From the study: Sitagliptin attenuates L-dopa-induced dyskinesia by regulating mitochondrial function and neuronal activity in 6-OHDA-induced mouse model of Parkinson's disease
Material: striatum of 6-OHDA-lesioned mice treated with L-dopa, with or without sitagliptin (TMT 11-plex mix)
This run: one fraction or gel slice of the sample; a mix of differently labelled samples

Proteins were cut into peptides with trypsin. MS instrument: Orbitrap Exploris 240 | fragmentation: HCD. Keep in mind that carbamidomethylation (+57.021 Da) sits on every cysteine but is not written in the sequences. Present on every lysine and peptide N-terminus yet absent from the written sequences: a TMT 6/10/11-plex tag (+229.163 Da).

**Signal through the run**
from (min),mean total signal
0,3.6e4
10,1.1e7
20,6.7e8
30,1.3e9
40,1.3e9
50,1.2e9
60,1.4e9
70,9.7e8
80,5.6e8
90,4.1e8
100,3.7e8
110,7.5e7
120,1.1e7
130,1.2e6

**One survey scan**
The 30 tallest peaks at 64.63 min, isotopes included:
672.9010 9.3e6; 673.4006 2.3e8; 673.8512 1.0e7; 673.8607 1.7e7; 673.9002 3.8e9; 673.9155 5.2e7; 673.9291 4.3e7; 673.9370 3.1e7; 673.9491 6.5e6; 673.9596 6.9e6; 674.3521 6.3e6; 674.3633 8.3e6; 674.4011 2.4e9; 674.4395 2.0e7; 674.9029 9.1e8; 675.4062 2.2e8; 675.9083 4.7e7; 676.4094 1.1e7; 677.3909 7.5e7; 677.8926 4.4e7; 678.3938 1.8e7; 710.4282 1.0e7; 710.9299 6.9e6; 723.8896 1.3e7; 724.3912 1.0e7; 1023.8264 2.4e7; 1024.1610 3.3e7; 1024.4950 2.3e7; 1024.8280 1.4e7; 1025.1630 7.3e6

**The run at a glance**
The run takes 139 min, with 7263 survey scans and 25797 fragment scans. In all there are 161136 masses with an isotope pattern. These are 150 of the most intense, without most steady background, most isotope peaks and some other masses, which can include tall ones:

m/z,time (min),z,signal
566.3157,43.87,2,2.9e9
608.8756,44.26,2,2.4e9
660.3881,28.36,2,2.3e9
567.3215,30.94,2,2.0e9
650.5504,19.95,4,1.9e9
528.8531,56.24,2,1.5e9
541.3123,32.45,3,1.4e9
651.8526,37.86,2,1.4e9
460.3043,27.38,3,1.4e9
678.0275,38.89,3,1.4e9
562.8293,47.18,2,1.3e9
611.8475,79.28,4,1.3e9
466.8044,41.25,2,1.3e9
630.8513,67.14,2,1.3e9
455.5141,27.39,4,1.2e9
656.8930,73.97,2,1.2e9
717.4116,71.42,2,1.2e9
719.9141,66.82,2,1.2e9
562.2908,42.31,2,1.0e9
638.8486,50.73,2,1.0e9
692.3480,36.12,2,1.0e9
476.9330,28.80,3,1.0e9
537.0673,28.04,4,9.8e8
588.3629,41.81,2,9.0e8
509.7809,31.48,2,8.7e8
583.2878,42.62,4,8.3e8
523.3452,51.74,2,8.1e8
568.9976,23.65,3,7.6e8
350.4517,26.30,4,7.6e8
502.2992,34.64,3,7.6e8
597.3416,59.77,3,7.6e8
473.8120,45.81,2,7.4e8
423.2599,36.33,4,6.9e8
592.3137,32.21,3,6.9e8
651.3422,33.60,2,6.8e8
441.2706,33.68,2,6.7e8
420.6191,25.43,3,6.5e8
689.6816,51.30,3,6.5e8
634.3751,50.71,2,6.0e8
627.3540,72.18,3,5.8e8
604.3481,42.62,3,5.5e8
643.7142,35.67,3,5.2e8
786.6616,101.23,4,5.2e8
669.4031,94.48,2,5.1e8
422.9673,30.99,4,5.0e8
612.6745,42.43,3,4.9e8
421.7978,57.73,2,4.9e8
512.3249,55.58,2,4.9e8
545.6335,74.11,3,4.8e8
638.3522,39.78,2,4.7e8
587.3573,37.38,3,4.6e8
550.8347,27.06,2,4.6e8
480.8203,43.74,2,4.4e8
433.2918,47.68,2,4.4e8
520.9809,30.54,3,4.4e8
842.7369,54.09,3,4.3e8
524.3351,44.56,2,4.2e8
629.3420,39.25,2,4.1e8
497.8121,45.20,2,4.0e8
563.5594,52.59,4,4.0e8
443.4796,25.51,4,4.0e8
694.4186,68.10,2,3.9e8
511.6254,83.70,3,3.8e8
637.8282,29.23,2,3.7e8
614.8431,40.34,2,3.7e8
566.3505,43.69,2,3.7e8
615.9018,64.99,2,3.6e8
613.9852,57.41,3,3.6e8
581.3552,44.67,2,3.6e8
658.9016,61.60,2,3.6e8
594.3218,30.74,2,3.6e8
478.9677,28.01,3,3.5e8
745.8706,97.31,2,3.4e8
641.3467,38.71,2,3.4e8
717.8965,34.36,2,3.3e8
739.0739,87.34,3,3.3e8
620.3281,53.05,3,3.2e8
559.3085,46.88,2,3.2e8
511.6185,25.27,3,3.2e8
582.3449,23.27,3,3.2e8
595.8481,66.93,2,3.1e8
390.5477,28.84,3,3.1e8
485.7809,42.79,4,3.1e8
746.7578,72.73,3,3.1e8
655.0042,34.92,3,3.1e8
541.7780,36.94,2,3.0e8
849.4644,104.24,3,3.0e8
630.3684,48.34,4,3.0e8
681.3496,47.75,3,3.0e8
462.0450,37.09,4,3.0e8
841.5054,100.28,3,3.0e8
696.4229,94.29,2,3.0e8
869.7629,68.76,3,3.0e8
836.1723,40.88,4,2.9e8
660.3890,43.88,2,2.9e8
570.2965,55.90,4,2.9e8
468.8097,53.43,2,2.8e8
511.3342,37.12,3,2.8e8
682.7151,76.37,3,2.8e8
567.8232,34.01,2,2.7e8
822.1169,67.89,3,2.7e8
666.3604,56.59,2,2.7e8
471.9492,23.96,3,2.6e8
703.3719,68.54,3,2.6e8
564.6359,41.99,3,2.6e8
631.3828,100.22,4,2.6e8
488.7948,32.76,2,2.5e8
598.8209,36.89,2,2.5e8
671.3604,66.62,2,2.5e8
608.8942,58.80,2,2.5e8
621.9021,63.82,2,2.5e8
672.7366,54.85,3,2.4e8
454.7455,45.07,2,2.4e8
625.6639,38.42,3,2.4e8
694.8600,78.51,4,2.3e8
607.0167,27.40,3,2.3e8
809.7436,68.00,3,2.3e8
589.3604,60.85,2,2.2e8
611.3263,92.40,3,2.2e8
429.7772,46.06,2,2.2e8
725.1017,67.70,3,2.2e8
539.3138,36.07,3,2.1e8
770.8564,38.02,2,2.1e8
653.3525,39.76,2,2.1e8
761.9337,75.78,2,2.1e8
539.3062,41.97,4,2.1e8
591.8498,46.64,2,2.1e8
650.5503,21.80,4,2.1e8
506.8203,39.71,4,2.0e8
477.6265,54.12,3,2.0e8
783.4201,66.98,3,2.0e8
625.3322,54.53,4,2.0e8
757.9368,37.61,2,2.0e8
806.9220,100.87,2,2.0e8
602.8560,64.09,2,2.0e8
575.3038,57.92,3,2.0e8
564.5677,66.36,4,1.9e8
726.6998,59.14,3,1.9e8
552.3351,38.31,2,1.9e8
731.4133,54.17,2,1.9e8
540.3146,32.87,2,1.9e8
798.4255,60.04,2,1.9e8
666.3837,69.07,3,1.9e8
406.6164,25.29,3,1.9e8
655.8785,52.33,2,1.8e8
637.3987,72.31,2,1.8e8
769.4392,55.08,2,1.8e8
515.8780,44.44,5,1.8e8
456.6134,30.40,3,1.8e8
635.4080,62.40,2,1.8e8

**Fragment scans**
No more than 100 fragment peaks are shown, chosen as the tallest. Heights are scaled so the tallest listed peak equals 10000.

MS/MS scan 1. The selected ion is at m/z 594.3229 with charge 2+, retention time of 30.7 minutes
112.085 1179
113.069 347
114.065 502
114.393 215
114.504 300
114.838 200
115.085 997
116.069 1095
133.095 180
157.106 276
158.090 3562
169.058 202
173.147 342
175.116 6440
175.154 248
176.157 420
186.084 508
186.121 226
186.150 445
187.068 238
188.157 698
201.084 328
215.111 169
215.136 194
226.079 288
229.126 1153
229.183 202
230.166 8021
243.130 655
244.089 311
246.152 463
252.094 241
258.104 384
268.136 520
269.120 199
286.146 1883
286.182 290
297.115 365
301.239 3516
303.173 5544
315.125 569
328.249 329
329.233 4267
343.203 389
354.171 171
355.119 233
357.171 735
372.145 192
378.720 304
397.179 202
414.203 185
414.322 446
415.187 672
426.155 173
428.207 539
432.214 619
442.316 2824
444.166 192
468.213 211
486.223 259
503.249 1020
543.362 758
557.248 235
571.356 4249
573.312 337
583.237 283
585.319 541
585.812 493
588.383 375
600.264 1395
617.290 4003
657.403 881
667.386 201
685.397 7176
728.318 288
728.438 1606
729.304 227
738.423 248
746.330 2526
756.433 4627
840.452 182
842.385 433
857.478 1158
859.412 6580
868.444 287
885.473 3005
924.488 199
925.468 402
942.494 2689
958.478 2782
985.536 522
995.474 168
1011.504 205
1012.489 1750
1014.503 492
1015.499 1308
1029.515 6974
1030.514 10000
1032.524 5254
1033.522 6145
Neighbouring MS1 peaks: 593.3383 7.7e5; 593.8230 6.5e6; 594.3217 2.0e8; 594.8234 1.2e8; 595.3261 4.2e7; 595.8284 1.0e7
Top hit: VLENAEGAR, very strong, 99%
Source protein: Stress-70 protein, mitochondrial (Hspa9, P38647)
Assigned peaks:
- imm R-NH3, 112.085
- y1-H2O, 157.106
- y1-NH3, 158.090
- EG-H2O internal, 169.058
- y1, 175.116
- NA internal, 186.084
- EG internal, 187.068
- AE internal, 201.084
- LE-CO internal, 215.136
- EN-H2O internal, 226.079
- y2-NH3, 229.126
- whole tag, 230.166
- LE internal, 243.130
- EN internal, 244.089
- y2, 246.152
- AEG internal, 258.104
- y3-NH3, 286.146
- ENA-H2O internal, 297.115
- a1, 301.239
- y3, 303.173
- ENA internal, 315.125
- b1, 329.233
- LEN internal, 357.171
- NAEG internal, 372.145
- y4-H2O, 414.203
- a2, 414.322
- y4-NH3, 415.187
- LENA internal, 428.207
- y4, 432.214
- b2, 442.316
- ENAE internal, 444.166
- y5-NH3, 486.223
- y5, 503.249
- a3, 543.362
- b3, 571.356
- parent-H2O^2, 585.319
- parent-NH3^2, 585.812
- y6-NH3, 600.264
- y6, 617.290
- a4, 657.403
- b4-H2O, 667.386
- b4, 685.397
- y7-H2O, 728.318
- a5, 728.438
- y7-NH3, 729.304
- b5-H2O, 738.423
- y7, 746.330
- b5, 756.433
- y8-NH3, 842.385
- a6, 857.478
- y8, 859.412
- b6-NH3, 868.444
- b6, 885.473
- b7-H2O, 924.488
- b7-NH3, 925.468
- b7, 942.494

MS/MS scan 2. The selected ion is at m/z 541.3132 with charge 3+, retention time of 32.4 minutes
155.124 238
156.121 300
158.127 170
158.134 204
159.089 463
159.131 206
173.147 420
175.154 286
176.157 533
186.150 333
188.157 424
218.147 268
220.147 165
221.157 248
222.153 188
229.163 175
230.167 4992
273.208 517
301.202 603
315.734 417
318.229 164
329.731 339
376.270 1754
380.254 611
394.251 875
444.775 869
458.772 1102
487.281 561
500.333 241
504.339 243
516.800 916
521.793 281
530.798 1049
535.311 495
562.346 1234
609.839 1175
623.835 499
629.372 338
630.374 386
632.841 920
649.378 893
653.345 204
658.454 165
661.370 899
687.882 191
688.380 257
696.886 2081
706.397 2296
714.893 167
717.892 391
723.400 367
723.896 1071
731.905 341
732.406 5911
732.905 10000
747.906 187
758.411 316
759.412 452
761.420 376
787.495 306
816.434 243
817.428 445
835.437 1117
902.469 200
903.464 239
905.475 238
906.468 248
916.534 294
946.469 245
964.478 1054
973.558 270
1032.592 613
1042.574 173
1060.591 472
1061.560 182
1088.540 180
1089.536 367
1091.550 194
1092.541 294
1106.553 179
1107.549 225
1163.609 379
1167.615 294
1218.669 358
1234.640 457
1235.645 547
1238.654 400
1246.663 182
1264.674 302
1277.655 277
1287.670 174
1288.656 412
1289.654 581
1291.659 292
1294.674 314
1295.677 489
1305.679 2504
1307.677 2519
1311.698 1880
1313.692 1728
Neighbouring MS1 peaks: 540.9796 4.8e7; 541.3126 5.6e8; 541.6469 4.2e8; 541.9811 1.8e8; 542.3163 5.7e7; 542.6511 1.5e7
Top hit: AKEEGSWK, very strong, 99%
Source protein: Sodium/potassium-transporting ATPase subunit beta-1 (Atp1b1, P14094)
Assigned peaks:
- imm W, 159.089
- whole tag, 230.167
- a1, 273.208
- b1, 301.202
- b2^2, 329.731
- y1, 376.270
- b3^2, 394.251
- b4^2, 458.772
- b5^2, 487.281
- b6-H2O^2, 521.793
- b6^2, 530.798
- parent-H2O^3, 535.311
- y2, 562.346
- b7^2, 623.835
- y3, 649.378
- b2, 658.454
- y7^2, 661.370
- y4-H2O, 688.380
- y4, 706.397
- b3, 787.495
- y5-H2O, 817.428
- y5, 835.437
- b4, 916.534
- y6-H2O, 946.469
- y6, 964.478
- b5, 973.558
- a6, 1032.592
- b6-H2O, 1042.574
- b6, 1060.591
- a7, 1218.669
- b7, 1246.663

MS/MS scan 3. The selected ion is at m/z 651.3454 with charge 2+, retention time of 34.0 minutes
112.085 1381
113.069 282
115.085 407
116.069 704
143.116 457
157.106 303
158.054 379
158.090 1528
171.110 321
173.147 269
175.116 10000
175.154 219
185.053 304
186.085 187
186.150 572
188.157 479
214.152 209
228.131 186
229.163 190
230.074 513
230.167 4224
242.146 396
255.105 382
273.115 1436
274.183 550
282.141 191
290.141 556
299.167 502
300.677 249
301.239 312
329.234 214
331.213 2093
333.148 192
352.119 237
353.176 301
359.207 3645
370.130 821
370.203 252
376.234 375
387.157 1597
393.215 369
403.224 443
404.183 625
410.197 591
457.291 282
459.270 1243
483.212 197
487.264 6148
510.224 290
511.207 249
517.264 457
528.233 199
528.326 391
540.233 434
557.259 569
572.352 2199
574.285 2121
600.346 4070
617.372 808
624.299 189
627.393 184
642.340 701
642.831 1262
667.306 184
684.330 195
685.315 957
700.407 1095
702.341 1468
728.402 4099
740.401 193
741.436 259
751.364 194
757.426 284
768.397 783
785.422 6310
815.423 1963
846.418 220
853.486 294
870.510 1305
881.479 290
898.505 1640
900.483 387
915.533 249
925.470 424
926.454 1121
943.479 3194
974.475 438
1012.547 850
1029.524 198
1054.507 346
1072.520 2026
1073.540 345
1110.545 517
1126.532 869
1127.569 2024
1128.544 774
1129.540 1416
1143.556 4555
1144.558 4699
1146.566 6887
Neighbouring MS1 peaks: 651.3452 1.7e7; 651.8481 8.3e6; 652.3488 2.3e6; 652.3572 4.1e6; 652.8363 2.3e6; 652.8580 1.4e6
Top hit: EQLQGLNDR, very strong, 99%
Source protein: Alpha-internexin (Ina, P46660) (or a close relative)
Assigned peaks:
- imm R-NH3, 112.085
- GL-CO internal, 143.116
- y1-H2O, 157.106
- y1-NH3, 158.090
- GL internal, 171.110
- y1, 175.116
- QG internal, 186.085
- QL-CO internal, 214.152
- LN internal, 228.131
- ND internal, 230.074
- whole tag, 230.167
- QL internal, 242.146
- y2-NH3, 273.115
- y2, 290.141
- LQG internal, 299.167
- a1, 331.213
- b1, 359.207
- QLQ internal, 370.203
- y3-NH3, 387.157
- y3, 404.183
- a2, 459.270
- b2, 487.264
- y4, 517.264
- y5-NH3, 557.259
- a3, 572.352
- y5, 574.285
- b3, 600.346
- parent-H2O^2, 642.340
- parent-NH3^2, 642.831
- y6-H2O, 684.330
- y6-NH3, 685.315
- a4, 700.407
- y6, 702.341
- b4, 728.402
- a5, 757.426
- b5-NH3, 768.397
- b5, 785.422
- y7, 815.423
- a6, 870.510
- b6-NH3, 881.479
- b6, 898.505
- y8-H2O, 925.470
- y8-NH3, 926.454
- y8, 943.479
- b7, 1012.547
- b8-NH3, 1110.545
- b8, 1127.569

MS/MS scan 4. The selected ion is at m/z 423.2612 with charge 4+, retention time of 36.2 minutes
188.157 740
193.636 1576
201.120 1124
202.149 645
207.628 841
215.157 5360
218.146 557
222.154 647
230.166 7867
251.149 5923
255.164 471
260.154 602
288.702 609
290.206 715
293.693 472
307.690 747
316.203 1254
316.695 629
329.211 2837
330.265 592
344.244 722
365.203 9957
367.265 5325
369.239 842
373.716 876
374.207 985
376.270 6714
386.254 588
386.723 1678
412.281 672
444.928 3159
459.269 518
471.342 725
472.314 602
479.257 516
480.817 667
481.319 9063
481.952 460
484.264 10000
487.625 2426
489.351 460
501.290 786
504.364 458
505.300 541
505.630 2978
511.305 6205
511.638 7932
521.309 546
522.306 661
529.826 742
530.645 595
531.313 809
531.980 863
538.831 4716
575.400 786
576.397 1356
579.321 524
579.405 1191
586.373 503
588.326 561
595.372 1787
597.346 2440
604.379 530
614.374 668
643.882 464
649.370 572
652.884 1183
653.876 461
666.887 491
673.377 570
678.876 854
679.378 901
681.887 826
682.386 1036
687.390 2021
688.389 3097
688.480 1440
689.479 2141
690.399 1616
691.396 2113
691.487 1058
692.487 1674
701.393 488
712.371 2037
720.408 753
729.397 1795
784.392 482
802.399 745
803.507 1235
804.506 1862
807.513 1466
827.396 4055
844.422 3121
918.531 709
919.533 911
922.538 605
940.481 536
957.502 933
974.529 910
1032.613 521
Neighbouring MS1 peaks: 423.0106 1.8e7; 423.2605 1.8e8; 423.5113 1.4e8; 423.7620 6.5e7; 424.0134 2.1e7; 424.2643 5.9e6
Top hit: RDLDDLKK, very strong, 99%
Source protein: Sodium/potassium-transporting ATPase subunit alpha-3 (Atp1a3, Q6PIC6)
Assigned peaks:
- b1^2, 193.636
- whole tag, 230.166
- b2^2, 251.149
- b3^2, 307.690
- b4^2, 365.203
- y2^2, 367.265
- y1, 376.270
- LK internal, 471.342
- y4-H2O^2, 472.314
- b6^2, 479.257
- y4^2, 481.319
- b2-NH3, 484.264
- b2, 501.290
- y5-H2O^2, 529.826
- y5^2, 538.831
- y6-H2O^2, 586.373
- y6^2, 595.372
- b3-NH3, 597.346
- b3, 614.374
- y7-H2O^2, 643.882
- b7-NH3^2, 649.370
- y7^2, 652.884
- DDLK internal, 701.393
- b4-NH3, 712.371
- b4, 729.397
- b5-NH3, 827.396
- b5, 844.422
- b6-NH3, 940.481
- b6, 957.502

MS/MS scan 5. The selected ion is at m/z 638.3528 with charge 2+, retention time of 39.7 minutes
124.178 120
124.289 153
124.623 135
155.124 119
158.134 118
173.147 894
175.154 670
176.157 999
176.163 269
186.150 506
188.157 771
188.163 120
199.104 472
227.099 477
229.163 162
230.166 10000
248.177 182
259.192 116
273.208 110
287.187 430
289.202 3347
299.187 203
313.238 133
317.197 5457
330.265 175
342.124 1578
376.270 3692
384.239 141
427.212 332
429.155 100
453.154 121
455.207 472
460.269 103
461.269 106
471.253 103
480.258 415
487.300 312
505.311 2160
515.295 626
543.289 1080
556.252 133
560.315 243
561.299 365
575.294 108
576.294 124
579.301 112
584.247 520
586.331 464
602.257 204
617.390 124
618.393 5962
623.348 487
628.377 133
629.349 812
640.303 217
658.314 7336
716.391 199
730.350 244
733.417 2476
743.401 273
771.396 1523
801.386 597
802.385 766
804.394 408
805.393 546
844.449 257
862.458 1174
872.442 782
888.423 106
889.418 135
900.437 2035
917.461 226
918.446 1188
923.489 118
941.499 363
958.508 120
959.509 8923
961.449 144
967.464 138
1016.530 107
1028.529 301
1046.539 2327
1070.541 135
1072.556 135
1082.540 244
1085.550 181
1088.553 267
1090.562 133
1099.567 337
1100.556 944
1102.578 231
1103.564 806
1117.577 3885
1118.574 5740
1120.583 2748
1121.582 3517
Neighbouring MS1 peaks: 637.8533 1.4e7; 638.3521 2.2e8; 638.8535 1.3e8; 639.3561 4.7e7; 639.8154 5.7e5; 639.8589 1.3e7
Top hit: SPEDLEK, very strong, 99%
Source protein: Ankyrin-2 (Ank2, Q8C8R3) (or a close relative)
Assigned peaks:
- PE-CO internal, 199.104
- PE internal, 227.099
- whole tag, 230.166
- a1, 289.202
- b1, 317.197
- PED internal, 342.124
- y1, 376.270
- PEDL internal, 455.207
- y6-H2O^2, 471.253
- y6^2, 480.258
- y2-H2O, 487.300
- y2, 505.311
- a3, 515.295
- b3, 543.289
- PEDLE internal, 584.247
- y3, 618.393
- parent-H2O^2, 629.349
- b4-H2O, 640.303
- b4, 658.314
- y4-NH3, 716.391
- y4, 733.417
- a5, 743.401
- b5, 771.396
- y5-H2O, 844.449
- y5, 862.458
- a6, 872.442
- b6, 900.437
- y6-H2O, 941.499
- y6, 959.509

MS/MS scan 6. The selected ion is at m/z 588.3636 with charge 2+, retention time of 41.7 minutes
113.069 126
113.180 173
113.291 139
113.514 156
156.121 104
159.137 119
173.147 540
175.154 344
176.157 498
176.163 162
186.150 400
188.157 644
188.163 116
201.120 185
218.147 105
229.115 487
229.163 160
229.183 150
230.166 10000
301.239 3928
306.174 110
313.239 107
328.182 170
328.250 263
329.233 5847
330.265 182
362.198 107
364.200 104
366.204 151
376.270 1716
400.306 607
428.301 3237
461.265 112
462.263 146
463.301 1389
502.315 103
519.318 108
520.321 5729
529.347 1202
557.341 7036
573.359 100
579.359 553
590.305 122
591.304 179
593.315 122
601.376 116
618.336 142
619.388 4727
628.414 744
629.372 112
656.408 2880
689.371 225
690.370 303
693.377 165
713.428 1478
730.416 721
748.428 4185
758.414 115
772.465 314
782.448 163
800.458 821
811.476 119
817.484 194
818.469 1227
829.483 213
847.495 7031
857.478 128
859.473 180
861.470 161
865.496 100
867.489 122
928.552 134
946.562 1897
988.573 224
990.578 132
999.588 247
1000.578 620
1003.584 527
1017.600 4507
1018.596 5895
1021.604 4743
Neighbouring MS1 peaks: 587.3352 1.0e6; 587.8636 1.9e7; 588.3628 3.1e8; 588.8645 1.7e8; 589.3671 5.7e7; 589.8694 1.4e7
Top hit: VVEVGSK, very strong, 99%
Source protein: Pyruvate kinase PKM (Pkm, P52480)
Assigned peaks:
- VE-CO internal, 201.120
- VE internal, 229.115
- whole tag, 230.166
- a1, 301.239
- VEV internal, 328.182
- b1, 329.233
- y5-NH3^2, 366.204
- y1, 376.270
- a2, 400.306
- b2, 428.301
- y2, 463.301
- y3-H2O, 502.315
- y3, 520.321
- a3, 529.347
- b3, 557.341
- parent-H2O^2, 579.359
- y4-H2O, 601.376
- y4, 619.388
- a4, 628.414
- b4, 656.408
- b5, 713.428
- y5-H2O, 730.416
- y5, 748.428
- a6, 772.465
- b6-H2O, 782.448
- b6, 800.458
- y6-H2O, 829.483
- y6, 847.495

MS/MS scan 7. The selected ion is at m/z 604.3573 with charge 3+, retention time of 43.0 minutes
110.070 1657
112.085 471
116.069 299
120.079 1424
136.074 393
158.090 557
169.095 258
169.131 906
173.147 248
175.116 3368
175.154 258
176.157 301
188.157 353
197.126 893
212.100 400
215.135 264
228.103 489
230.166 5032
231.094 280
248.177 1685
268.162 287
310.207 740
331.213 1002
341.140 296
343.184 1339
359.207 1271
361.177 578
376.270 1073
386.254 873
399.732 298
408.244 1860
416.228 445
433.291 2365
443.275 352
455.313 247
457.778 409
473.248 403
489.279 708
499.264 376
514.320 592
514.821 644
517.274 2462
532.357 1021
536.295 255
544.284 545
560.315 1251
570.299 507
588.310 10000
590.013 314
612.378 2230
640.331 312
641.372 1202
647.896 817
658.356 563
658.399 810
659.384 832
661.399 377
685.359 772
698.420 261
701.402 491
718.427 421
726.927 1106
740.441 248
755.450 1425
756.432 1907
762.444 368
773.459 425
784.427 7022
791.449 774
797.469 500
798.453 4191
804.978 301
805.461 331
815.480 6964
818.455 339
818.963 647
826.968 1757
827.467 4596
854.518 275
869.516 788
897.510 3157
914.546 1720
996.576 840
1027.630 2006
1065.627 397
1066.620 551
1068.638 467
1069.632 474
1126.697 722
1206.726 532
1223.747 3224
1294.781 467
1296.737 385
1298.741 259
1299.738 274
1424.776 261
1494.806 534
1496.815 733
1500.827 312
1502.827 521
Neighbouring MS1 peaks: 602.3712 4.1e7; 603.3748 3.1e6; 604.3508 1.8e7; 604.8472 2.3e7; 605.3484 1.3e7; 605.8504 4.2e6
Top hit: EGTAPVLVPKGER, very strong, 99%
Source protein: Voltage-dependent N-type calcium channel subunit alpha-1B (Cacna1b, O55017)
Assigned peaks:
- imm R-NH3, 112.085
- y1-NH3, 158.090
- AP internal, 169.095
- PV-CO internal, 169.131
- y1, 175.116
- PV internal, 197.126
- whole tag, 230.166
- APV internal, 268.162
- PVL internal, 310.207
- a1, 331.213
- b1, 359.207
- y3, 361.177
- y5-NH3^2, 399.732
- y5^2, 408.244
- b2, 416.228
- PK internal, 455.313
- y6^2, 457.778
- a3, 489.279
- b3-H2O, 499.264
- y7^2, 514.320
- y7^2 M+1, 514.821
- b3, 517.274
- a4, 560.315
- b4-H2O, 570.299
- b4, 588.310
- y9^2, 612.378
- PKGE internal, 641.372
- y10^2, 647.896
- b5, 685.359
- y11^2, 698.420
- y4-NH3, 701.402
- y4, 718.427
- y12^2, 726.927
- a6, 756.432
- b6, 784.427
- y5-H2O, 797.469
- y5-NH3, 798.453
- y5, 815.480
- a7, 869.516
- b7, 897.510
- y6, 914.546
- b8, 996.576
- y7, 1027.630
- y8, 1126.697
- y9-NH3, 1206.726
- y9, 1223.747
- y10, 1294.781

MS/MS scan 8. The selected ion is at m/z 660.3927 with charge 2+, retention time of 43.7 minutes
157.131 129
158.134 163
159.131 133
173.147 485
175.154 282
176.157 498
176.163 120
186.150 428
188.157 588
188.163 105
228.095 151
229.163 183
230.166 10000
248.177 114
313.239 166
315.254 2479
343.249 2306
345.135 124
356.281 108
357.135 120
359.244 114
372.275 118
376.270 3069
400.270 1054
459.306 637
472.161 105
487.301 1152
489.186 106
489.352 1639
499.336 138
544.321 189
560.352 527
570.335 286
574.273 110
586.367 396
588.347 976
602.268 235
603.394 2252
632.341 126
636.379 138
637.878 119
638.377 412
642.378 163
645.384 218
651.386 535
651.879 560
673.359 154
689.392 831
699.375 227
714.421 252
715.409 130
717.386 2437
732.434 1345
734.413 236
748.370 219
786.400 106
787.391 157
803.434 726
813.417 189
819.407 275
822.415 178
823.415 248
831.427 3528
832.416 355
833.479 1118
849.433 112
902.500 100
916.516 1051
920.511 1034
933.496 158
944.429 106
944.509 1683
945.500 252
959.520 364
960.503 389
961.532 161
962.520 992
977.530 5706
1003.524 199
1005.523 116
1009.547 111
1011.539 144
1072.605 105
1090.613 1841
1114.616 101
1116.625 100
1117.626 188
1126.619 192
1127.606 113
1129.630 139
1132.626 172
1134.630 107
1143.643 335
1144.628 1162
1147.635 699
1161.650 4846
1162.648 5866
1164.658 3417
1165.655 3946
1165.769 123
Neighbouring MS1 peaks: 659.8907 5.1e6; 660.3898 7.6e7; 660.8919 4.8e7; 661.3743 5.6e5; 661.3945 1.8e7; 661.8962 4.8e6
Top hit: IGSTENLK, very strong, 99%
Source protein: Microtubule-associated protein tau (Mapt, P10637)
Assigned peaks:
- whole tag, 230.166
- a1, 315.254
- b1, 343.249
- TEN internal, 345.135
- y1-NH3, 359.244
- a2, 372.275
- y1, 376.270
- b2, 400.270
- a3, 459.306
- b3, 487.301
- y2, 489.352
- a4, 560.352
- b4-H2O, 570.335
- y3-NH3, 586.367
- b4, 588.347
- y3, 603.394
- parent-H2O^2, 651.386
- parent-NH3^2, 651.879
- a5, 689.392
- b5-H2O, 699.375
- y4-H2O, 714.421
- y4-NH3, 715.409
- b5, 717.386
- y4, 732.434
- a6, 803.434
- b6-H2O, 813.417
- b6, 831.427
- y5, 833.479
- y6-H2O, 902.500
- a7, 916.516
- y6, 920.511
- b7, 944.509
- y7-H2O, 959.520
- y7-NH3, 960.503
- y7, 977.530

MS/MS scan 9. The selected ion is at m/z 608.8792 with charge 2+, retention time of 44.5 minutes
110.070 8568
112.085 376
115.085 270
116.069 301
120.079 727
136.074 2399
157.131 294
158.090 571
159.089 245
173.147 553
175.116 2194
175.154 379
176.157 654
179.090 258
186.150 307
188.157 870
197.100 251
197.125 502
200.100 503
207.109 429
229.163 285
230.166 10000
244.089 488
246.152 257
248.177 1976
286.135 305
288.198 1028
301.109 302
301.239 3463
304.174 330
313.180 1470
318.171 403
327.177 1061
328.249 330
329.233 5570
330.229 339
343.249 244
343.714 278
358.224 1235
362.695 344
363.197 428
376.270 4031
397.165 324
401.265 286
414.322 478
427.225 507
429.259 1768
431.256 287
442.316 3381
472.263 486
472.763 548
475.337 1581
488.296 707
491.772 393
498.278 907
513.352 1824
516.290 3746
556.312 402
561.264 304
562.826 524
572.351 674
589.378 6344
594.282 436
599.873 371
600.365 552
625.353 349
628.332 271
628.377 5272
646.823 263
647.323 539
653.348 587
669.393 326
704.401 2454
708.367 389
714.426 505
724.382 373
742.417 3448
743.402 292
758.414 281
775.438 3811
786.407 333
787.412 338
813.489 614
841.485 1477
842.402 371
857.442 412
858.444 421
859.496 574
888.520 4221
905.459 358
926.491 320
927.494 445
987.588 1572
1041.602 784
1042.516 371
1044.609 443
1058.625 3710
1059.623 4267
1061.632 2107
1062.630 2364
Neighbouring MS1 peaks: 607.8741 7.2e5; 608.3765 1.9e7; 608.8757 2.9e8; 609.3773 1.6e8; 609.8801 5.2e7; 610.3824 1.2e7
Top hit: VIADNVK, very strong, 99%
Source protein: Triosephosphate isomerase (Tpi1, P17751)
Assigned peaks:
- whole tag, 230.166
- ADN internal, 301.109
- a1, 301.239
- b1, 329.233
- y1, 376.270
- a2, 414.322
- b2, 442.316
- y2, 475.337
- b3, 513.352
- y3-NH3, 572.351
- y3, 589.378
- parent-H2O^2, 599.873
- parent-NH3^2, 600.365
- b4, 628.377
- y4, 704.401
- a5, 714.426
- b5, 742.417
- y5-NH3, 758.414
- y5, 775.438
- a6, 813.489
- b6, 841.485
- y6, 888.520

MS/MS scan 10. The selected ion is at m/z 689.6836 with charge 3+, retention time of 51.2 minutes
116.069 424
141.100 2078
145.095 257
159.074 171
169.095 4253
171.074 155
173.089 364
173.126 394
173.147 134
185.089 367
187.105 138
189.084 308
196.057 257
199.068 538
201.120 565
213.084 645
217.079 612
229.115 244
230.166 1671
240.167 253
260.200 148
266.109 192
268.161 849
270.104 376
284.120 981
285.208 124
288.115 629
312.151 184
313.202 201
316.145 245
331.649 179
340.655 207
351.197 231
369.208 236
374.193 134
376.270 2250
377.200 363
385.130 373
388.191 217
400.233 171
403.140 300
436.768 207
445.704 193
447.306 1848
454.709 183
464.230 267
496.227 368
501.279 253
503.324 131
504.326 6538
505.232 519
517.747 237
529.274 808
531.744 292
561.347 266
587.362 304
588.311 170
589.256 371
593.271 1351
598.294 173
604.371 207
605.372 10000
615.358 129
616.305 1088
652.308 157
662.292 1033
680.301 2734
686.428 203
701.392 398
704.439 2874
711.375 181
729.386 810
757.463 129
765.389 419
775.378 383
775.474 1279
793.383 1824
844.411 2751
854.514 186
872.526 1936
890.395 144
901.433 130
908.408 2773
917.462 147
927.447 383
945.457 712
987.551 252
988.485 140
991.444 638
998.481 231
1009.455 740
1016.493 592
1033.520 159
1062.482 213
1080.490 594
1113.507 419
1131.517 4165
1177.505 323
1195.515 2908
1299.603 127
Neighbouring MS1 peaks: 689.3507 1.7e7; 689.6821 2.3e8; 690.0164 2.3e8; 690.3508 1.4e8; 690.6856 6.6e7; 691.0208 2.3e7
Top hit: M(+15.99)SESLDTADPAVTGAK, very strong, 99%
Source protein: Ras-related protein Rab-3A (Rab3a, P63011)
Assigned peaks:
- PA-CO internal, 141.100
- TA-CO internal, 145.095
- TG internal, 159.074
- PA internal, 169.095
- TA internal, 173.089
- SL-CO internal, 173.126
- DP-CO internal, 185.089
- SE-CO internal, 189.084
- SE-H2O internal, 199.068
- SL internal, 201.120
- DP internal, 213.084
- SE internal, 217.079
- LD internal, 229.115
- whole tag, 230.166
- PAV internal, 268.161
- DTA-H2O internal, 270.104
- ADP internal, 284.120
- DTA internal, 288.115
- SLD internal, 316.145
- PAVT internal, 369.208
- y1, 376.270
- b1, 377.200
- b2-CH4SO, 400.233
- DTAD internal, 403.140
- y7^2, 436.768
- y2, 447.306
- b2, 464.230
- y3, 504.326
- b3-CH4SO, 529.274
- y4-H2O, 587.362
- b3, 593.271
- y4, 605.372
- b4-CH4SO, 616.305
- a4, 652.308
- b4-H2O, 662.292
- b4, 680.301
- y5-H2O, 686.428
- y5, 704.439
- b5-CH4SO, 729.386
- y6-H2O, 757.463
- a5, 765.389
- b5-H2O, 775.378
- y6, 775.474
- b5, 793.383
- b6-CH4SO, 844.411
- y7-H2O, 854.514
- y7, 872.526
- b6-H2O, 890.395
- b6, 908.408
- b7-CH4SO, 945.457
- y8, 987.551
- b7-H2O, 991.444
- b7, 1009.455
- b8-CH4SO, 1016.493
- b8-H2O, 1062.482
- b8, 1080.490
- b9-CH4SO, 1131.517
- b9-H2O, 1177.505
- b9, 1195.515
- b11-CH4SO, 1299.603

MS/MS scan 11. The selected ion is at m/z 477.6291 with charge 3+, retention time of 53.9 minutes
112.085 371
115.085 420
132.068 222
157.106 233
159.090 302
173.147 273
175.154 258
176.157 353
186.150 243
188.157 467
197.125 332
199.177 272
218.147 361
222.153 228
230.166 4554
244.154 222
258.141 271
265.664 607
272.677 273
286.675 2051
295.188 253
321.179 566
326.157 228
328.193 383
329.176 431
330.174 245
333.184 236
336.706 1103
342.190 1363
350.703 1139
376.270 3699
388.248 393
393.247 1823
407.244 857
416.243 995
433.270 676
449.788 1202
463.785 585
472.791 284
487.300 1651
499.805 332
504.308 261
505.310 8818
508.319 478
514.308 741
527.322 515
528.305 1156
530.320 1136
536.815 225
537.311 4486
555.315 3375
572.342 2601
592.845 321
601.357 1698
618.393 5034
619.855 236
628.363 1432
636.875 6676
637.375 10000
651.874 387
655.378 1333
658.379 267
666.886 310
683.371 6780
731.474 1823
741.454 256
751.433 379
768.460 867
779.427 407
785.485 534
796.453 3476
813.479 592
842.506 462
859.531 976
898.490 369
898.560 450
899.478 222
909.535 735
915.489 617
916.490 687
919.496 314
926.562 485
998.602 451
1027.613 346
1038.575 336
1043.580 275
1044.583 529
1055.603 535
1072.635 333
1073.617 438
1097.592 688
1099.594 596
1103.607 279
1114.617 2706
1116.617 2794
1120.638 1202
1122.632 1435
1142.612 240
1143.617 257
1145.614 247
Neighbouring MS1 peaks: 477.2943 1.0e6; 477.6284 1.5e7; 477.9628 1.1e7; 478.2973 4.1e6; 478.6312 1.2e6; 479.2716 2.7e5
Top hit: WRQLIEK, very strong, 99%
Source protein: Protein kinase C and casein kinase substrate in neurons protein 1 (Pacsin1, Q61644)
Assigned peaks:
- imm R-NH3, 112.085
- imm W, 159.090
- whole tag, 230.166
- y2-H2O^2, 244.154
- b2^2, 286.675
- b3-NH3^2, 342.190
- b3^2, 350.703
- y1, 376.270
- a1, 388.248
- b4^2, 407.244
- b1, 416.243
- b5^2, 463.785
- y2-H2O, 487.300
- y6-NH3^2, 499.805
- y2, 505.310
- y6^2, 508.319
- b6^2, 528.305
- b2-NH3, 555.315
- b2, 572.342
- y3, 618.393
- b3-NH3, 683.371
- y4, 731.474
- a4, 785.485
- b4-NH3, 796.453
- b4, 813.479
- y5-NH3, 842.506
- y5, 859.531
- b5-NH3, 909.535
- b5, 926.562
- y6-NH3, 998.602
- a6, 1027.613
- b6-NH3, 1038.575
- b6, 1055.603

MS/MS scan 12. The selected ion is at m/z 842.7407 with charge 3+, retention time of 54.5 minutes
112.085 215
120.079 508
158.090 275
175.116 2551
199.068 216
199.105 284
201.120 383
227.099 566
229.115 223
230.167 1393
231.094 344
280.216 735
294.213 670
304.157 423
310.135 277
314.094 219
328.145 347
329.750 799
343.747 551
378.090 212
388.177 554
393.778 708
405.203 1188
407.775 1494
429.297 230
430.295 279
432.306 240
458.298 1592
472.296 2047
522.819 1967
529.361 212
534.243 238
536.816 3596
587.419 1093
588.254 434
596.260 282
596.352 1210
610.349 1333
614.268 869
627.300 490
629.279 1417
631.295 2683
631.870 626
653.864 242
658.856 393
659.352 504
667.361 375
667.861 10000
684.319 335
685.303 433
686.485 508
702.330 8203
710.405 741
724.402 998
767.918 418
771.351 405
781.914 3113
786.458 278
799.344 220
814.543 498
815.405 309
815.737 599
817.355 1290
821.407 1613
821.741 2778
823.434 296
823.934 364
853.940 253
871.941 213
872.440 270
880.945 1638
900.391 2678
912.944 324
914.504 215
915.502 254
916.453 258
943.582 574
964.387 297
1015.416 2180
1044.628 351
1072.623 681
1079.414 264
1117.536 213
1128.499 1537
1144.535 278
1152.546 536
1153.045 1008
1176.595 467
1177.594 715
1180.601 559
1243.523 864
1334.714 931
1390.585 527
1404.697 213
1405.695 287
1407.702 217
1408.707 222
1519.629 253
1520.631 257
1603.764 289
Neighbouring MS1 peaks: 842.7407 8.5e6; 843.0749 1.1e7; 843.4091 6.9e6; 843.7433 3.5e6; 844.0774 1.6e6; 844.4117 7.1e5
Top hit: KVQEEFDIDM(+15.99)DAPETER, very strong, 99%
Source protein: Calmodulin regulator protein PCP4 (Pcp4, P63054)
Assigned peaks:
- imm R-NH3, 112.085
- imm F, 120.079
- y1-NH3, 158.090
- y1, 175.116
- PE-CO internal, 199.105
- DI-CO internal, 201.120
- PE internal, 227.099
- DI internal, 229.115
- whole tag, 230.167
- ET internal, 231.094
- b1^2, 294.213
- y2, 304.157
- PET-H2O internal, 310.135
- PET internal, 328.145
- b2^2, 343.747
- DM(+15.99)D internal, 378.090
- y3-NH3, 388.177
- y3, 405.203
- b3^2, 407.775
- b4^2, 472.296
- y4, 534.243
- b5^2, 536.816
- b1, 587.419
- b6^2, 610.349
- y5-NH3, 614.268
- y5, 631.295
- b7-H2O^2, 658.856
- b7-NH3^2, 659.352
- b7^2, 667.861
- y6-H2O, 684.319
- y6-NH3, 685.303
- b2, 686.485
- y6, 702.330
- b8^2, 724.402
- b9^2, 781.914
- y7-H2O, 799.344
- b3, 814.543
- y7, 817.355
- parent-CH4SO^3, 821.407
- parent-CH4SO^3 M+1, 821.741
- y8-CH4SO, 900.391
- b11^2, 912.944
- b4, 943.582
- y8, 964.387
- y9-CH4SO, 1015.416
- a5, 1044.628
- b5, 1072.623
- y9, 1079.414
- y10-CH4SO, 1128.499
- y11-CH4SO, 1243.523
- b7, 1334.714
- y12-CH4SO, 1390.585
- y13-CH4SO, 1519.629
- y13-CH4SO M+1, 1520.631

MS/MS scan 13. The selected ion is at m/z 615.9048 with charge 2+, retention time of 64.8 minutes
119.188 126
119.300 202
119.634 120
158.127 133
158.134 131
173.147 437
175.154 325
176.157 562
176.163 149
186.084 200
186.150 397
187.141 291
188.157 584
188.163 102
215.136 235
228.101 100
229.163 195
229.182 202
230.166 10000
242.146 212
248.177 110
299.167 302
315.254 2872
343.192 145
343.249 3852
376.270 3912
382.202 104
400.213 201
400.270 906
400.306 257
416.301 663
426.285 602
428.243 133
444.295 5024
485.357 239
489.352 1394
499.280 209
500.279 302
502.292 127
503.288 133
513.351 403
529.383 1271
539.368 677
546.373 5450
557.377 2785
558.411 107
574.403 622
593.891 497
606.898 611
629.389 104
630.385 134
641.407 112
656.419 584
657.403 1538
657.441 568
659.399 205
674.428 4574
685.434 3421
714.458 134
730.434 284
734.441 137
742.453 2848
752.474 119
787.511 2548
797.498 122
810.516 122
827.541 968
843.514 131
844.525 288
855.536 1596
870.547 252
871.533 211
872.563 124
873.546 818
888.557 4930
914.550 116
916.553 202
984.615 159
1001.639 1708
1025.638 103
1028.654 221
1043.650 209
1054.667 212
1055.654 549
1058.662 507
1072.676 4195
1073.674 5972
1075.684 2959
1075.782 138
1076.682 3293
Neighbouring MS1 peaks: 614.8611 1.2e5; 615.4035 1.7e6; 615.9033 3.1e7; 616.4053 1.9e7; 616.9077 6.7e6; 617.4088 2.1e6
Top hit: LTIQGLK, very strong, 99%
Source protein: Aconitate hydratase, mitochondrial (Aco2, Q99KI0)
Assigned peaks:
- QG internal, 186.084
- TI-CO internal, 187.141
- TI internal, 215.136
- whole tag, 230.166
- IQ internal, 242.146
- IQG internal, 299.167
- a1, 315.254
- TIQ internal, 343.192
- b1, 343.249
- y1, 376.270
- TIQG internal, 400.213
- a2, 416.301
- b2-H2O, 426.285
- b2, 444.295
- y2, 489.352
- a3, 529.383
- b3-H2O, 539.368
- y3, 546.373
- b3, 557.377
- parent-H2O^2, 606.898
- y4-H2O, 656.419
- y4-NH3, 657.403
- a4, 657.441
- y4, 674.428
- b4, 685.434
- a5, 714.458
- b5, 742.453
- y5, 787.511
- a6, 827.541
- b6, 855.536
- y6-H2O, 870.547
- y6-NH3, 871.533
- y6, 888.557

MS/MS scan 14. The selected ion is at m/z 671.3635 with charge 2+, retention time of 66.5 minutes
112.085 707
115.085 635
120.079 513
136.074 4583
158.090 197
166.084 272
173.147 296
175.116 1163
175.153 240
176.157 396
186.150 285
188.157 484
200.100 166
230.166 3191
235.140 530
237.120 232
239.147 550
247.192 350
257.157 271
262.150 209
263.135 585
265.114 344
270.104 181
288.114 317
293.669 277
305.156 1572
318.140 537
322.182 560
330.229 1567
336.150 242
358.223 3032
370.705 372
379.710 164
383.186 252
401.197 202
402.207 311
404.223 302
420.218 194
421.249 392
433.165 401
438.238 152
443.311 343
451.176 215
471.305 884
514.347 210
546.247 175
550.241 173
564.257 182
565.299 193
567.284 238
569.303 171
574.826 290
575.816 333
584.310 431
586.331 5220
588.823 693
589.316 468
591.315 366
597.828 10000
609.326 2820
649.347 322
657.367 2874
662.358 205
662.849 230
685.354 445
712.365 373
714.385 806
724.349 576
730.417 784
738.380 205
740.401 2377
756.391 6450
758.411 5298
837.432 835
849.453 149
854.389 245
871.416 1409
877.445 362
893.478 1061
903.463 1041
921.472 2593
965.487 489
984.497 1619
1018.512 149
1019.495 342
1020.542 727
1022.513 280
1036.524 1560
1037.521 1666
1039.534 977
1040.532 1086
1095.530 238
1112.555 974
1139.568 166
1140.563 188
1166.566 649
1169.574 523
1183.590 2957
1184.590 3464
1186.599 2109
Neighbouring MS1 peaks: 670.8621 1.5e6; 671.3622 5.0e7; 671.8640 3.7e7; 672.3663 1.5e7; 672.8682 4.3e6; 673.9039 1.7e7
Top hit: QIDATYVRF, very strong, 99%
Source protein: Protein phosphatase 1 regulatory subunit 7 (Ppp1r7, Q3UM45)
Assigned peaks:
- imm R-NH3, 112.085
- imm F, 120.079
- imm Y, 136.074
- y1, 166.084
- whole tag, 230.166
- YV-CO internal, 235.140
- TY-CO internal, 237.120
- YV internal, 263.135
- TY internal, 265.114
- DAT-H2O internal, 270.104
- DAT internal, 288.114
- y2-NH3, 305.156
- ATY-H2O internal, 318.140
- y2, 322.182
- a1, 330.229
- ATY internal, 336.150
- b1, 358.223
- IDAT internal, 401.197
- y3-NH3, 404.223
- y3, 421.249
- a2, 443.311
- DATY internal, 451.176
- b2, 471.305
- y4-NH3, 567.284
- b3-NH3, 569.303
- y4, 584.310
- b3, 586.331
- b8^2, 588.823
- b4, 657.367
- parent-H2O^2, 662.358
- parent-NH3^2, 662.849
- y5, 685.354
- a5, 730.417
- y6-H2O, 738.380
- b5-H2O, 740.401
- y6, 756.391
- b5, 758.411
- y7-NH3, 854.389
- y7, 871.416
- a6, 893.478
- b6-H2O, 903.463
- b6, 921.472
- y8, 984.497
- b7, 1020.542

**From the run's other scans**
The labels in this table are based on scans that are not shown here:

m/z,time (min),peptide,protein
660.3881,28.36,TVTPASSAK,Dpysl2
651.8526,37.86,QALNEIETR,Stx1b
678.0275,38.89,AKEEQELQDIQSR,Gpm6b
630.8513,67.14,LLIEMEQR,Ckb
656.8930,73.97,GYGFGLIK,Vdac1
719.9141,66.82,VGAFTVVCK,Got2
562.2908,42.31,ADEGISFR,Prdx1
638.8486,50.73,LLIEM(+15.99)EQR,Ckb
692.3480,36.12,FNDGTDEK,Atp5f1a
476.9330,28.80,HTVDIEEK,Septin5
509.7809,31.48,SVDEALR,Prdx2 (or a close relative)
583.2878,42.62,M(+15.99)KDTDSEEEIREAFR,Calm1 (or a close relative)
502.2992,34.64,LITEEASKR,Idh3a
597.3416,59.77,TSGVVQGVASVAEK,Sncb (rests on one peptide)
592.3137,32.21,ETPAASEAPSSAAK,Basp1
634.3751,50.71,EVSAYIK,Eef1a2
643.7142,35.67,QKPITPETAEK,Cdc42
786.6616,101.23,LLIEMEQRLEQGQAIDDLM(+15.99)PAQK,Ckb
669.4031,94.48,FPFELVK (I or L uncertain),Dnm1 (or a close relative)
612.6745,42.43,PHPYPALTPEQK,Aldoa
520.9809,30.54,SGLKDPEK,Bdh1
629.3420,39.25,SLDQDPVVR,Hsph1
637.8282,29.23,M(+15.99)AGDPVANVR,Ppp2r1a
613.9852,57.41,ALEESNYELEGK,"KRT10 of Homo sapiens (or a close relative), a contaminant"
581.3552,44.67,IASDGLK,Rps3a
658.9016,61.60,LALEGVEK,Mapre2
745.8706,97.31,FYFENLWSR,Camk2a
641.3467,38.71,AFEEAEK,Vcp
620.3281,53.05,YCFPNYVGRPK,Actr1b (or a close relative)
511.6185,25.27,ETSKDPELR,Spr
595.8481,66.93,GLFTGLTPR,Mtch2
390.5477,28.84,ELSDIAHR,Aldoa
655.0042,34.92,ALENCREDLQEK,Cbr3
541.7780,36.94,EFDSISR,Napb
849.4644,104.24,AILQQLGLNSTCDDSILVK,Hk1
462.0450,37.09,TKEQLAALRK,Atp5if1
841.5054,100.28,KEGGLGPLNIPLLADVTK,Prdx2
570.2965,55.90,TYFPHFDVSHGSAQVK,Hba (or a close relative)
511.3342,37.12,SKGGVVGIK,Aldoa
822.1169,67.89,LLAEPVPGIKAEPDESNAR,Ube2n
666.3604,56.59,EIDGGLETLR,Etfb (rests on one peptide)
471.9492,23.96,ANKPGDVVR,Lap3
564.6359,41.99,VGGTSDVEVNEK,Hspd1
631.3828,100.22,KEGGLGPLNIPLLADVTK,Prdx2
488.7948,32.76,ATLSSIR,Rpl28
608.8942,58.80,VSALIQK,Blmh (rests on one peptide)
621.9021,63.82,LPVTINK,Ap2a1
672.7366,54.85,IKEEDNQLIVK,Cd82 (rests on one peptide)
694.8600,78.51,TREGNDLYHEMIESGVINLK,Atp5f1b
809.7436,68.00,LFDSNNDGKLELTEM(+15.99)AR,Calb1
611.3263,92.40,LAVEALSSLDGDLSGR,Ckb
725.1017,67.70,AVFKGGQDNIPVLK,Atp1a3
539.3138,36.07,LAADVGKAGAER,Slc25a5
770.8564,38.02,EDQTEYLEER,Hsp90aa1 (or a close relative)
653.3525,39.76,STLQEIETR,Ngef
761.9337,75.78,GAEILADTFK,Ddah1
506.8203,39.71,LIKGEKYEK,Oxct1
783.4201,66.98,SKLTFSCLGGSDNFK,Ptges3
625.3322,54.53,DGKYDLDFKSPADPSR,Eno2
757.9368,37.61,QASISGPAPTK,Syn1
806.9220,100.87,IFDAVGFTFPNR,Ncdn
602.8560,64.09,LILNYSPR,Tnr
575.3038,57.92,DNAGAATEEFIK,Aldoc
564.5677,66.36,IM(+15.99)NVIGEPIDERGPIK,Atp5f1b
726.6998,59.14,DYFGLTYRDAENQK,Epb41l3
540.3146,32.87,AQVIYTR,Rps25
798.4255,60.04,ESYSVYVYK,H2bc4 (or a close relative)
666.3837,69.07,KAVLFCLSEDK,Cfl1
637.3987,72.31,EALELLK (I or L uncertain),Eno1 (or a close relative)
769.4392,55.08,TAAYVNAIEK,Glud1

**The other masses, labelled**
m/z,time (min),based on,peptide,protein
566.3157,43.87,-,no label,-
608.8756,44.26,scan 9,VIADNVK,Tpi1
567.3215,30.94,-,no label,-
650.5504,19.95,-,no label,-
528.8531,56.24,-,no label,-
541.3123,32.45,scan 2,AKEEGSWK,Atp1b1
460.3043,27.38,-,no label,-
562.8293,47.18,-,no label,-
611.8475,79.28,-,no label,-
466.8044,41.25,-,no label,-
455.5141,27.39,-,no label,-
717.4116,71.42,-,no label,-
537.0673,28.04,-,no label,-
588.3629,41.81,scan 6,VVEVGSK,Pkm
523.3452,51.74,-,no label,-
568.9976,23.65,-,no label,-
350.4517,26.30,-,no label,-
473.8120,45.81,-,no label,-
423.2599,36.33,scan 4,RDLDDLKK,Atp1a3
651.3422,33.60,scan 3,EQLQGLNDR,Ina (or a close relative)
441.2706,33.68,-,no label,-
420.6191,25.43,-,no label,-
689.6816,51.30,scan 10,M(+15.99)SESLDTADPAVTGAK,Rab3a
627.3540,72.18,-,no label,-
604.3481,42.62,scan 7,EGTAPVLVPKGER,Cacna1b
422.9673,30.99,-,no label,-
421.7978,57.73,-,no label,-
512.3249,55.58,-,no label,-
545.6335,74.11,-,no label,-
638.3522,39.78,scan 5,SPEDLEK,Ank2 (or a close relative)
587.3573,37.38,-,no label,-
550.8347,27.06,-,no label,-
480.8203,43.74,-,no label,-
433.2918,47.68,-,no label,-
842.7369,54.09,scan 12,KVQEEFDIDM(+15.99)DAPETER,Pcp4
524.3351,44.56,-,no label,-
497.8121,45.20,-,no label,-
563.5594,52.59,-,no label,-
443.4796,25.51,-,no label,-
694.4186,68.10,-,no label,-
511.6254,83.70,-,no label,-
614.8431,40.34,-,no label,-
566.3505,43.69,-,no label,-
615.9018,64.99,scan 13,LTIQGLK,Aco2
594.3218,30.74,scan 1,VLENAEGAR,Hspa9
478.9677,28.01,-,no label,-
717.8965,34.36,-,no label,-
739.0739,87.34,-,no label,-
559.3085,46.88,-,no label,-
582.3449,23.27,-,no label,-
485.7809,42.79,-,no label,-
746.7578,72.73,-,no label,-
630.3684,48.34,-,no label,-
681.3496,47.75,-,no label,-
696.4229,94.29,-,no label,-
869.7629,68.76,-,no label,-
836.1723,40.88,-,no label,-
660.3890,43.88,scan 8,IGSTENLK,Mapt
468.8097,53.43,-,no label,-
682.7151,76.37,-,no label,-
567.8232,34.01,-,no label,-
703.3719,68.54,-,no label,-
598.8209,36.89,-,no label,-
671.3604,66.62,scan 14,QIDATYVRF,Ppp1r7
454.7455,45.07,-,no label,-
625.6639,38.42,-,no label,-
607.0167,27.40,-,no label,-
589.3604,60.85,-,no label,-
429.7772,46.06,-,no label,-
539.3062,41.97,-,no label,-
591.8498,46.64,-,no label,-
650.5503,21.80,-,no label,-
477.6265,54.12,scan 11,WRQLIEK,Pacsin1
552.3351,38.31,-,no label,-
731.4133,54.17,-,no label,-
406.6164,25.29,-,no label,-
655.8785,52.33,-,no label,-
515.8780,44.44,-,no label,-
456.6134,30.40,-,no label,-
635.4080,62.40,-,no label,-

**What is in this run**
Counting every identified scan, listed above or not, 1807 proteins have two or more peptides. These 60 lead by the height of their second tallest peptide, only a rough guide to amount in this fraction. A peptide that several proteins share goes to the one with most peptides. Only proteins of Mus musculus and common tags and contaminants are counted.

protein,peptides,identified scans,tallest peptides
"Creatine kinase B-type (Ckb, Q04447)",18,105,1.3e9 5.2e8 2.2e8
"Actin, cytoplasmic 2 (Actg1, P63260)",14,32,4.6e8 4.4e8 1.8e7
"Fructose-bisphosphate aldolase A (Aldoa, P05064)",15,28,4.9e8 3.1e8 2.8e8
"Peroxiredoxin-2 (Prdx2, Q61171)",7,22,8.7e8 2.6e8 1.5e6
"Dihydropyrimidinase-related protein 2 (Dpysl2, O08553)",16,37,2.3e9 2.5e8 6.4e7
"Sodium/potassium-transporting ATPase subunit alpha-3 (Atp1a3, Q6PIC6)",34,48,6.9e8 2.2e8 8.0e7
"ATP synthase F(1) complex catalytic subunit beta, mitochondrial (Atp5f1b, P56480)",16,57,2.3e8 1.9e8 7.5e7
"Neuronal membrane glycoprotein M6-b (Gpm6b, P35803)",4,17,1.4e9 1.8e8 7.2e6
"Brain acid soluble protein 1 (Basp1, Q91XV3)",10,15,6.9e8 1.8e8 7.8e6
"Protein kinase C and casein kinase substrate in neurons protein 1 (Pacsin1, Q61644)",14,20,2.0e8 1.6e8 3.3e7
"Spectrin alpha chain, non-erythrocytic 1 (Sptan1, P16546)",34,43,1.6e8 1.5e8 9.8e7
"ADP/ATP translocase 2 (Slc25a5, P51881)",10,13,2.1e8 1.3e8 1.4e7
"Aspartate aminotransferase, mitochondrial (Got2, P05202)",17,31,1.2e9 1.2e8 6.7e7
"Heat shock protein HSP 90-alpha (Hsp90aa1, P07901)",21,30,2.1e8 1.2e8 1.3e7
"MICOS complex subunit Mic60 (Immt, Q8CAQ8)",13,16,1.6e8 1.1e8 5.7e7
"Sodium/potassium-transporting ATPase subunit beta-1 (Atp1b1, P14094)",10,33,1.4e9 1.0e8 9.1e6
"NAD-dependent protein deacetylase sirtuin-2 (Sirt2, Q8VDQ8)",5,11,1.1e8 1.0e8 3.7e6
"Electrogenic aspartate/glutamate antiporter SLC25A12, mitochondrial (Slc25a12, Q8BH59)",7,10,1.3e8 9.8e7 1.7e7
"Ankyrin-2 (Ank2, Q8C8R3)",23,28,4.7e8 9.3e7 4.8e7
"Ras-related protein Rab-3A (Rab3a, P63011)",4,10,6.5e8 8.9e7 1.7e7
"Heat shock protein 105 kDa (Hsph1, Q61699)",13,26,4.1e8 8.7e7 7.4e7
"Protein kinase C beta type (Prkcb, P68404)",11,15,1.7e8 8.6e7 2.2e7
"Alanine--tRNA ligase, cytoplasmic (Aars1, Q8BGQ7)",7,7,8.9e7 8.2e7 2.4e6
"Annexin A6 (Anxa6, P14824)",10,13,1.1e8 8.1e7 6.4e7
"Glucose-6-phosphate isomerase (Gpi, P06745)",9,22,9.5e7 7.6e7 3.4e7
"Succinate--CoA ligase [ADP-forming] subunit beta, mitochondrial (Sucla2, Q9Z2I9)",4,12,7.7e7 7.6e7 2.3e7
"Malate dehydrogenase, cytoplasmic (Mdh1, P14152)",9,15,9.4e7 6.7e7 8.2e6
"Transitional endoplasmic reticulum ATPase (Vcp, Q01853)",11,12,3.4e8 6.7e7 1.5e7
"Plasma membrane calcium-transporting ATPase 2 (Atp2b2, Q9R0K7)",15,30,1.3e8 6.6e7 5.7e7
"Mitochondrial proton/calcium exchanger protein (Letm1, Q9Z2I0)",7,9,1.6e8 6.6e7 2.6e7
"Tenascin-R (Tnr, Q8BYI9)",6,7,2.0e8 6.5e7 4.4e6
"Cytochrome b-c1 complex subunit 2, mitochondrial (Uqcrc2, Q9DB77)",6,7,1.2e8 6.5e7 2.3e6
"L-lactate dehydrogenase A chain (Ldha, P06151)",6,9,6.4e7 6.4e7 1.0e7
"NADH dehydrogenase [ubiquinone] iron-sulfur protein 3, mitochondrial (Ndufs3, Q9DCT2)",6,8,1.1e8 6.4e7 1.8e7
"Synaptophysin (Syp, Q62277)",4,5,7.0e7 6.3e7 3.1e5
"2',3'-cyclic-nucleotide 3'-phosphodiesterase (Cnp, P16330)",18,36,1.0e8 6.1e7 4.3e7
"Band 4.1-like protein 3 (Epb41l3, Q9WV92)",13,20,1.9e8 6.1e7 5.4e7
"Cyclin-dependent kinase 5 (Cdk5, P49615)",3,6,1.4e8 6.1e7 8.8e5
"Aconitate hydratase, mitochondrial (Aco2, Q99KI0)",19,42,3.6e8 5.8e7 2.2e7
"UDP-N-acetylglucosamine--peptide N-acetylglucosaminyltransferase 110 kDa subunit (Ogt, Q8CGY8)",5,6,7.0e7 5.8e7 1.3e6
"L-lactate dehydrogenase B chain (Ldhb, P16125)",4,23,1.3e8 5.6e7 1.5e7
"Ubiquitin carboxyl-terminal hydrolase isozyme L1 (Uchl1, Q9R0P9)",10,16,1.7e8 5.6e7 4.1e6
"Isocitrate dehydrogenase [NADP], mitochondrial (Idh2, P54071)",6,7,9.0e7 5.6e7 2.0e7
"V-type proton ATPase subunit d 1 (Atp6v0d1, P51863)",6,13,7.4e7 5.5e7 6.3e6
"Nucleoside diphosphate kinase A (Nme1, P15532)",6,10,2.7e8 5.4e7 3.3e7
"Tubulin beta-4A chain (Tubb4a, Q9D6F9)",29,50,2.4e8 5.3e7 3.0e7
"Heterogeneous nuclear ribonucleoprotein A3 (Hnrnpa3, Q8BG05)",3,9,5.6e7 5.3e7 2.4e7
"Septin-4 (Septin4, P28661)",2,4,1.2e8 5.3e7
"Cytosolic non-specific dipeptidase (Cndp2, Q9D1A2)",5,11,6.5e7 5.2e7 7.4e5
"Argininosuccinate synthase (Ass1, P16460)",5,8,7.9e7 5.2e7 8.9e6
"Cytoplasmic dynein 1 intermediate chain 2 (Dync1i2, O88487)",6,6,8.2e7 5.1e7 1.8e7
"Microtubule-associated protein 2 (Map2, P20357)",25,34,6.8e7 5.0e7 4.6e7
"Hexokinase-1 (Hk1, P17710)",8,18,3.0e8 5.0e7 4.2e7
"Sepiapterin reductase (Spr, Q64105)",2,4,3.2e8 5.0e7
"60 kDa heat shock protein, mitochondrial (Hspd1, P63038)",11,21,2.6e8 4.9e7 8.3e6
"Hemoglobin subunit beta-1 (Hbb-b1, P02088)",10,40,3.8e9 4.7e7 4.3e7
"Reticulon-1 (Rtn1, Q8K0T0)",5,19,3.6e8 4.7e7 1.1e7
"Heat shock 70 kDa protein 4L (Hspa4l, P48722)",9,14,1.1e8 4.7e7 2.0e7
"Elongation factor 1-alpha 2 (Eef1a2, P62631)",9,12,6.0e8 4.6e7 1.8e6
"Peptidyl-prolyl cis-trans isomerase FKBP3 (Fkbp3, Q62446)",2,2,6.7e7 4.6e7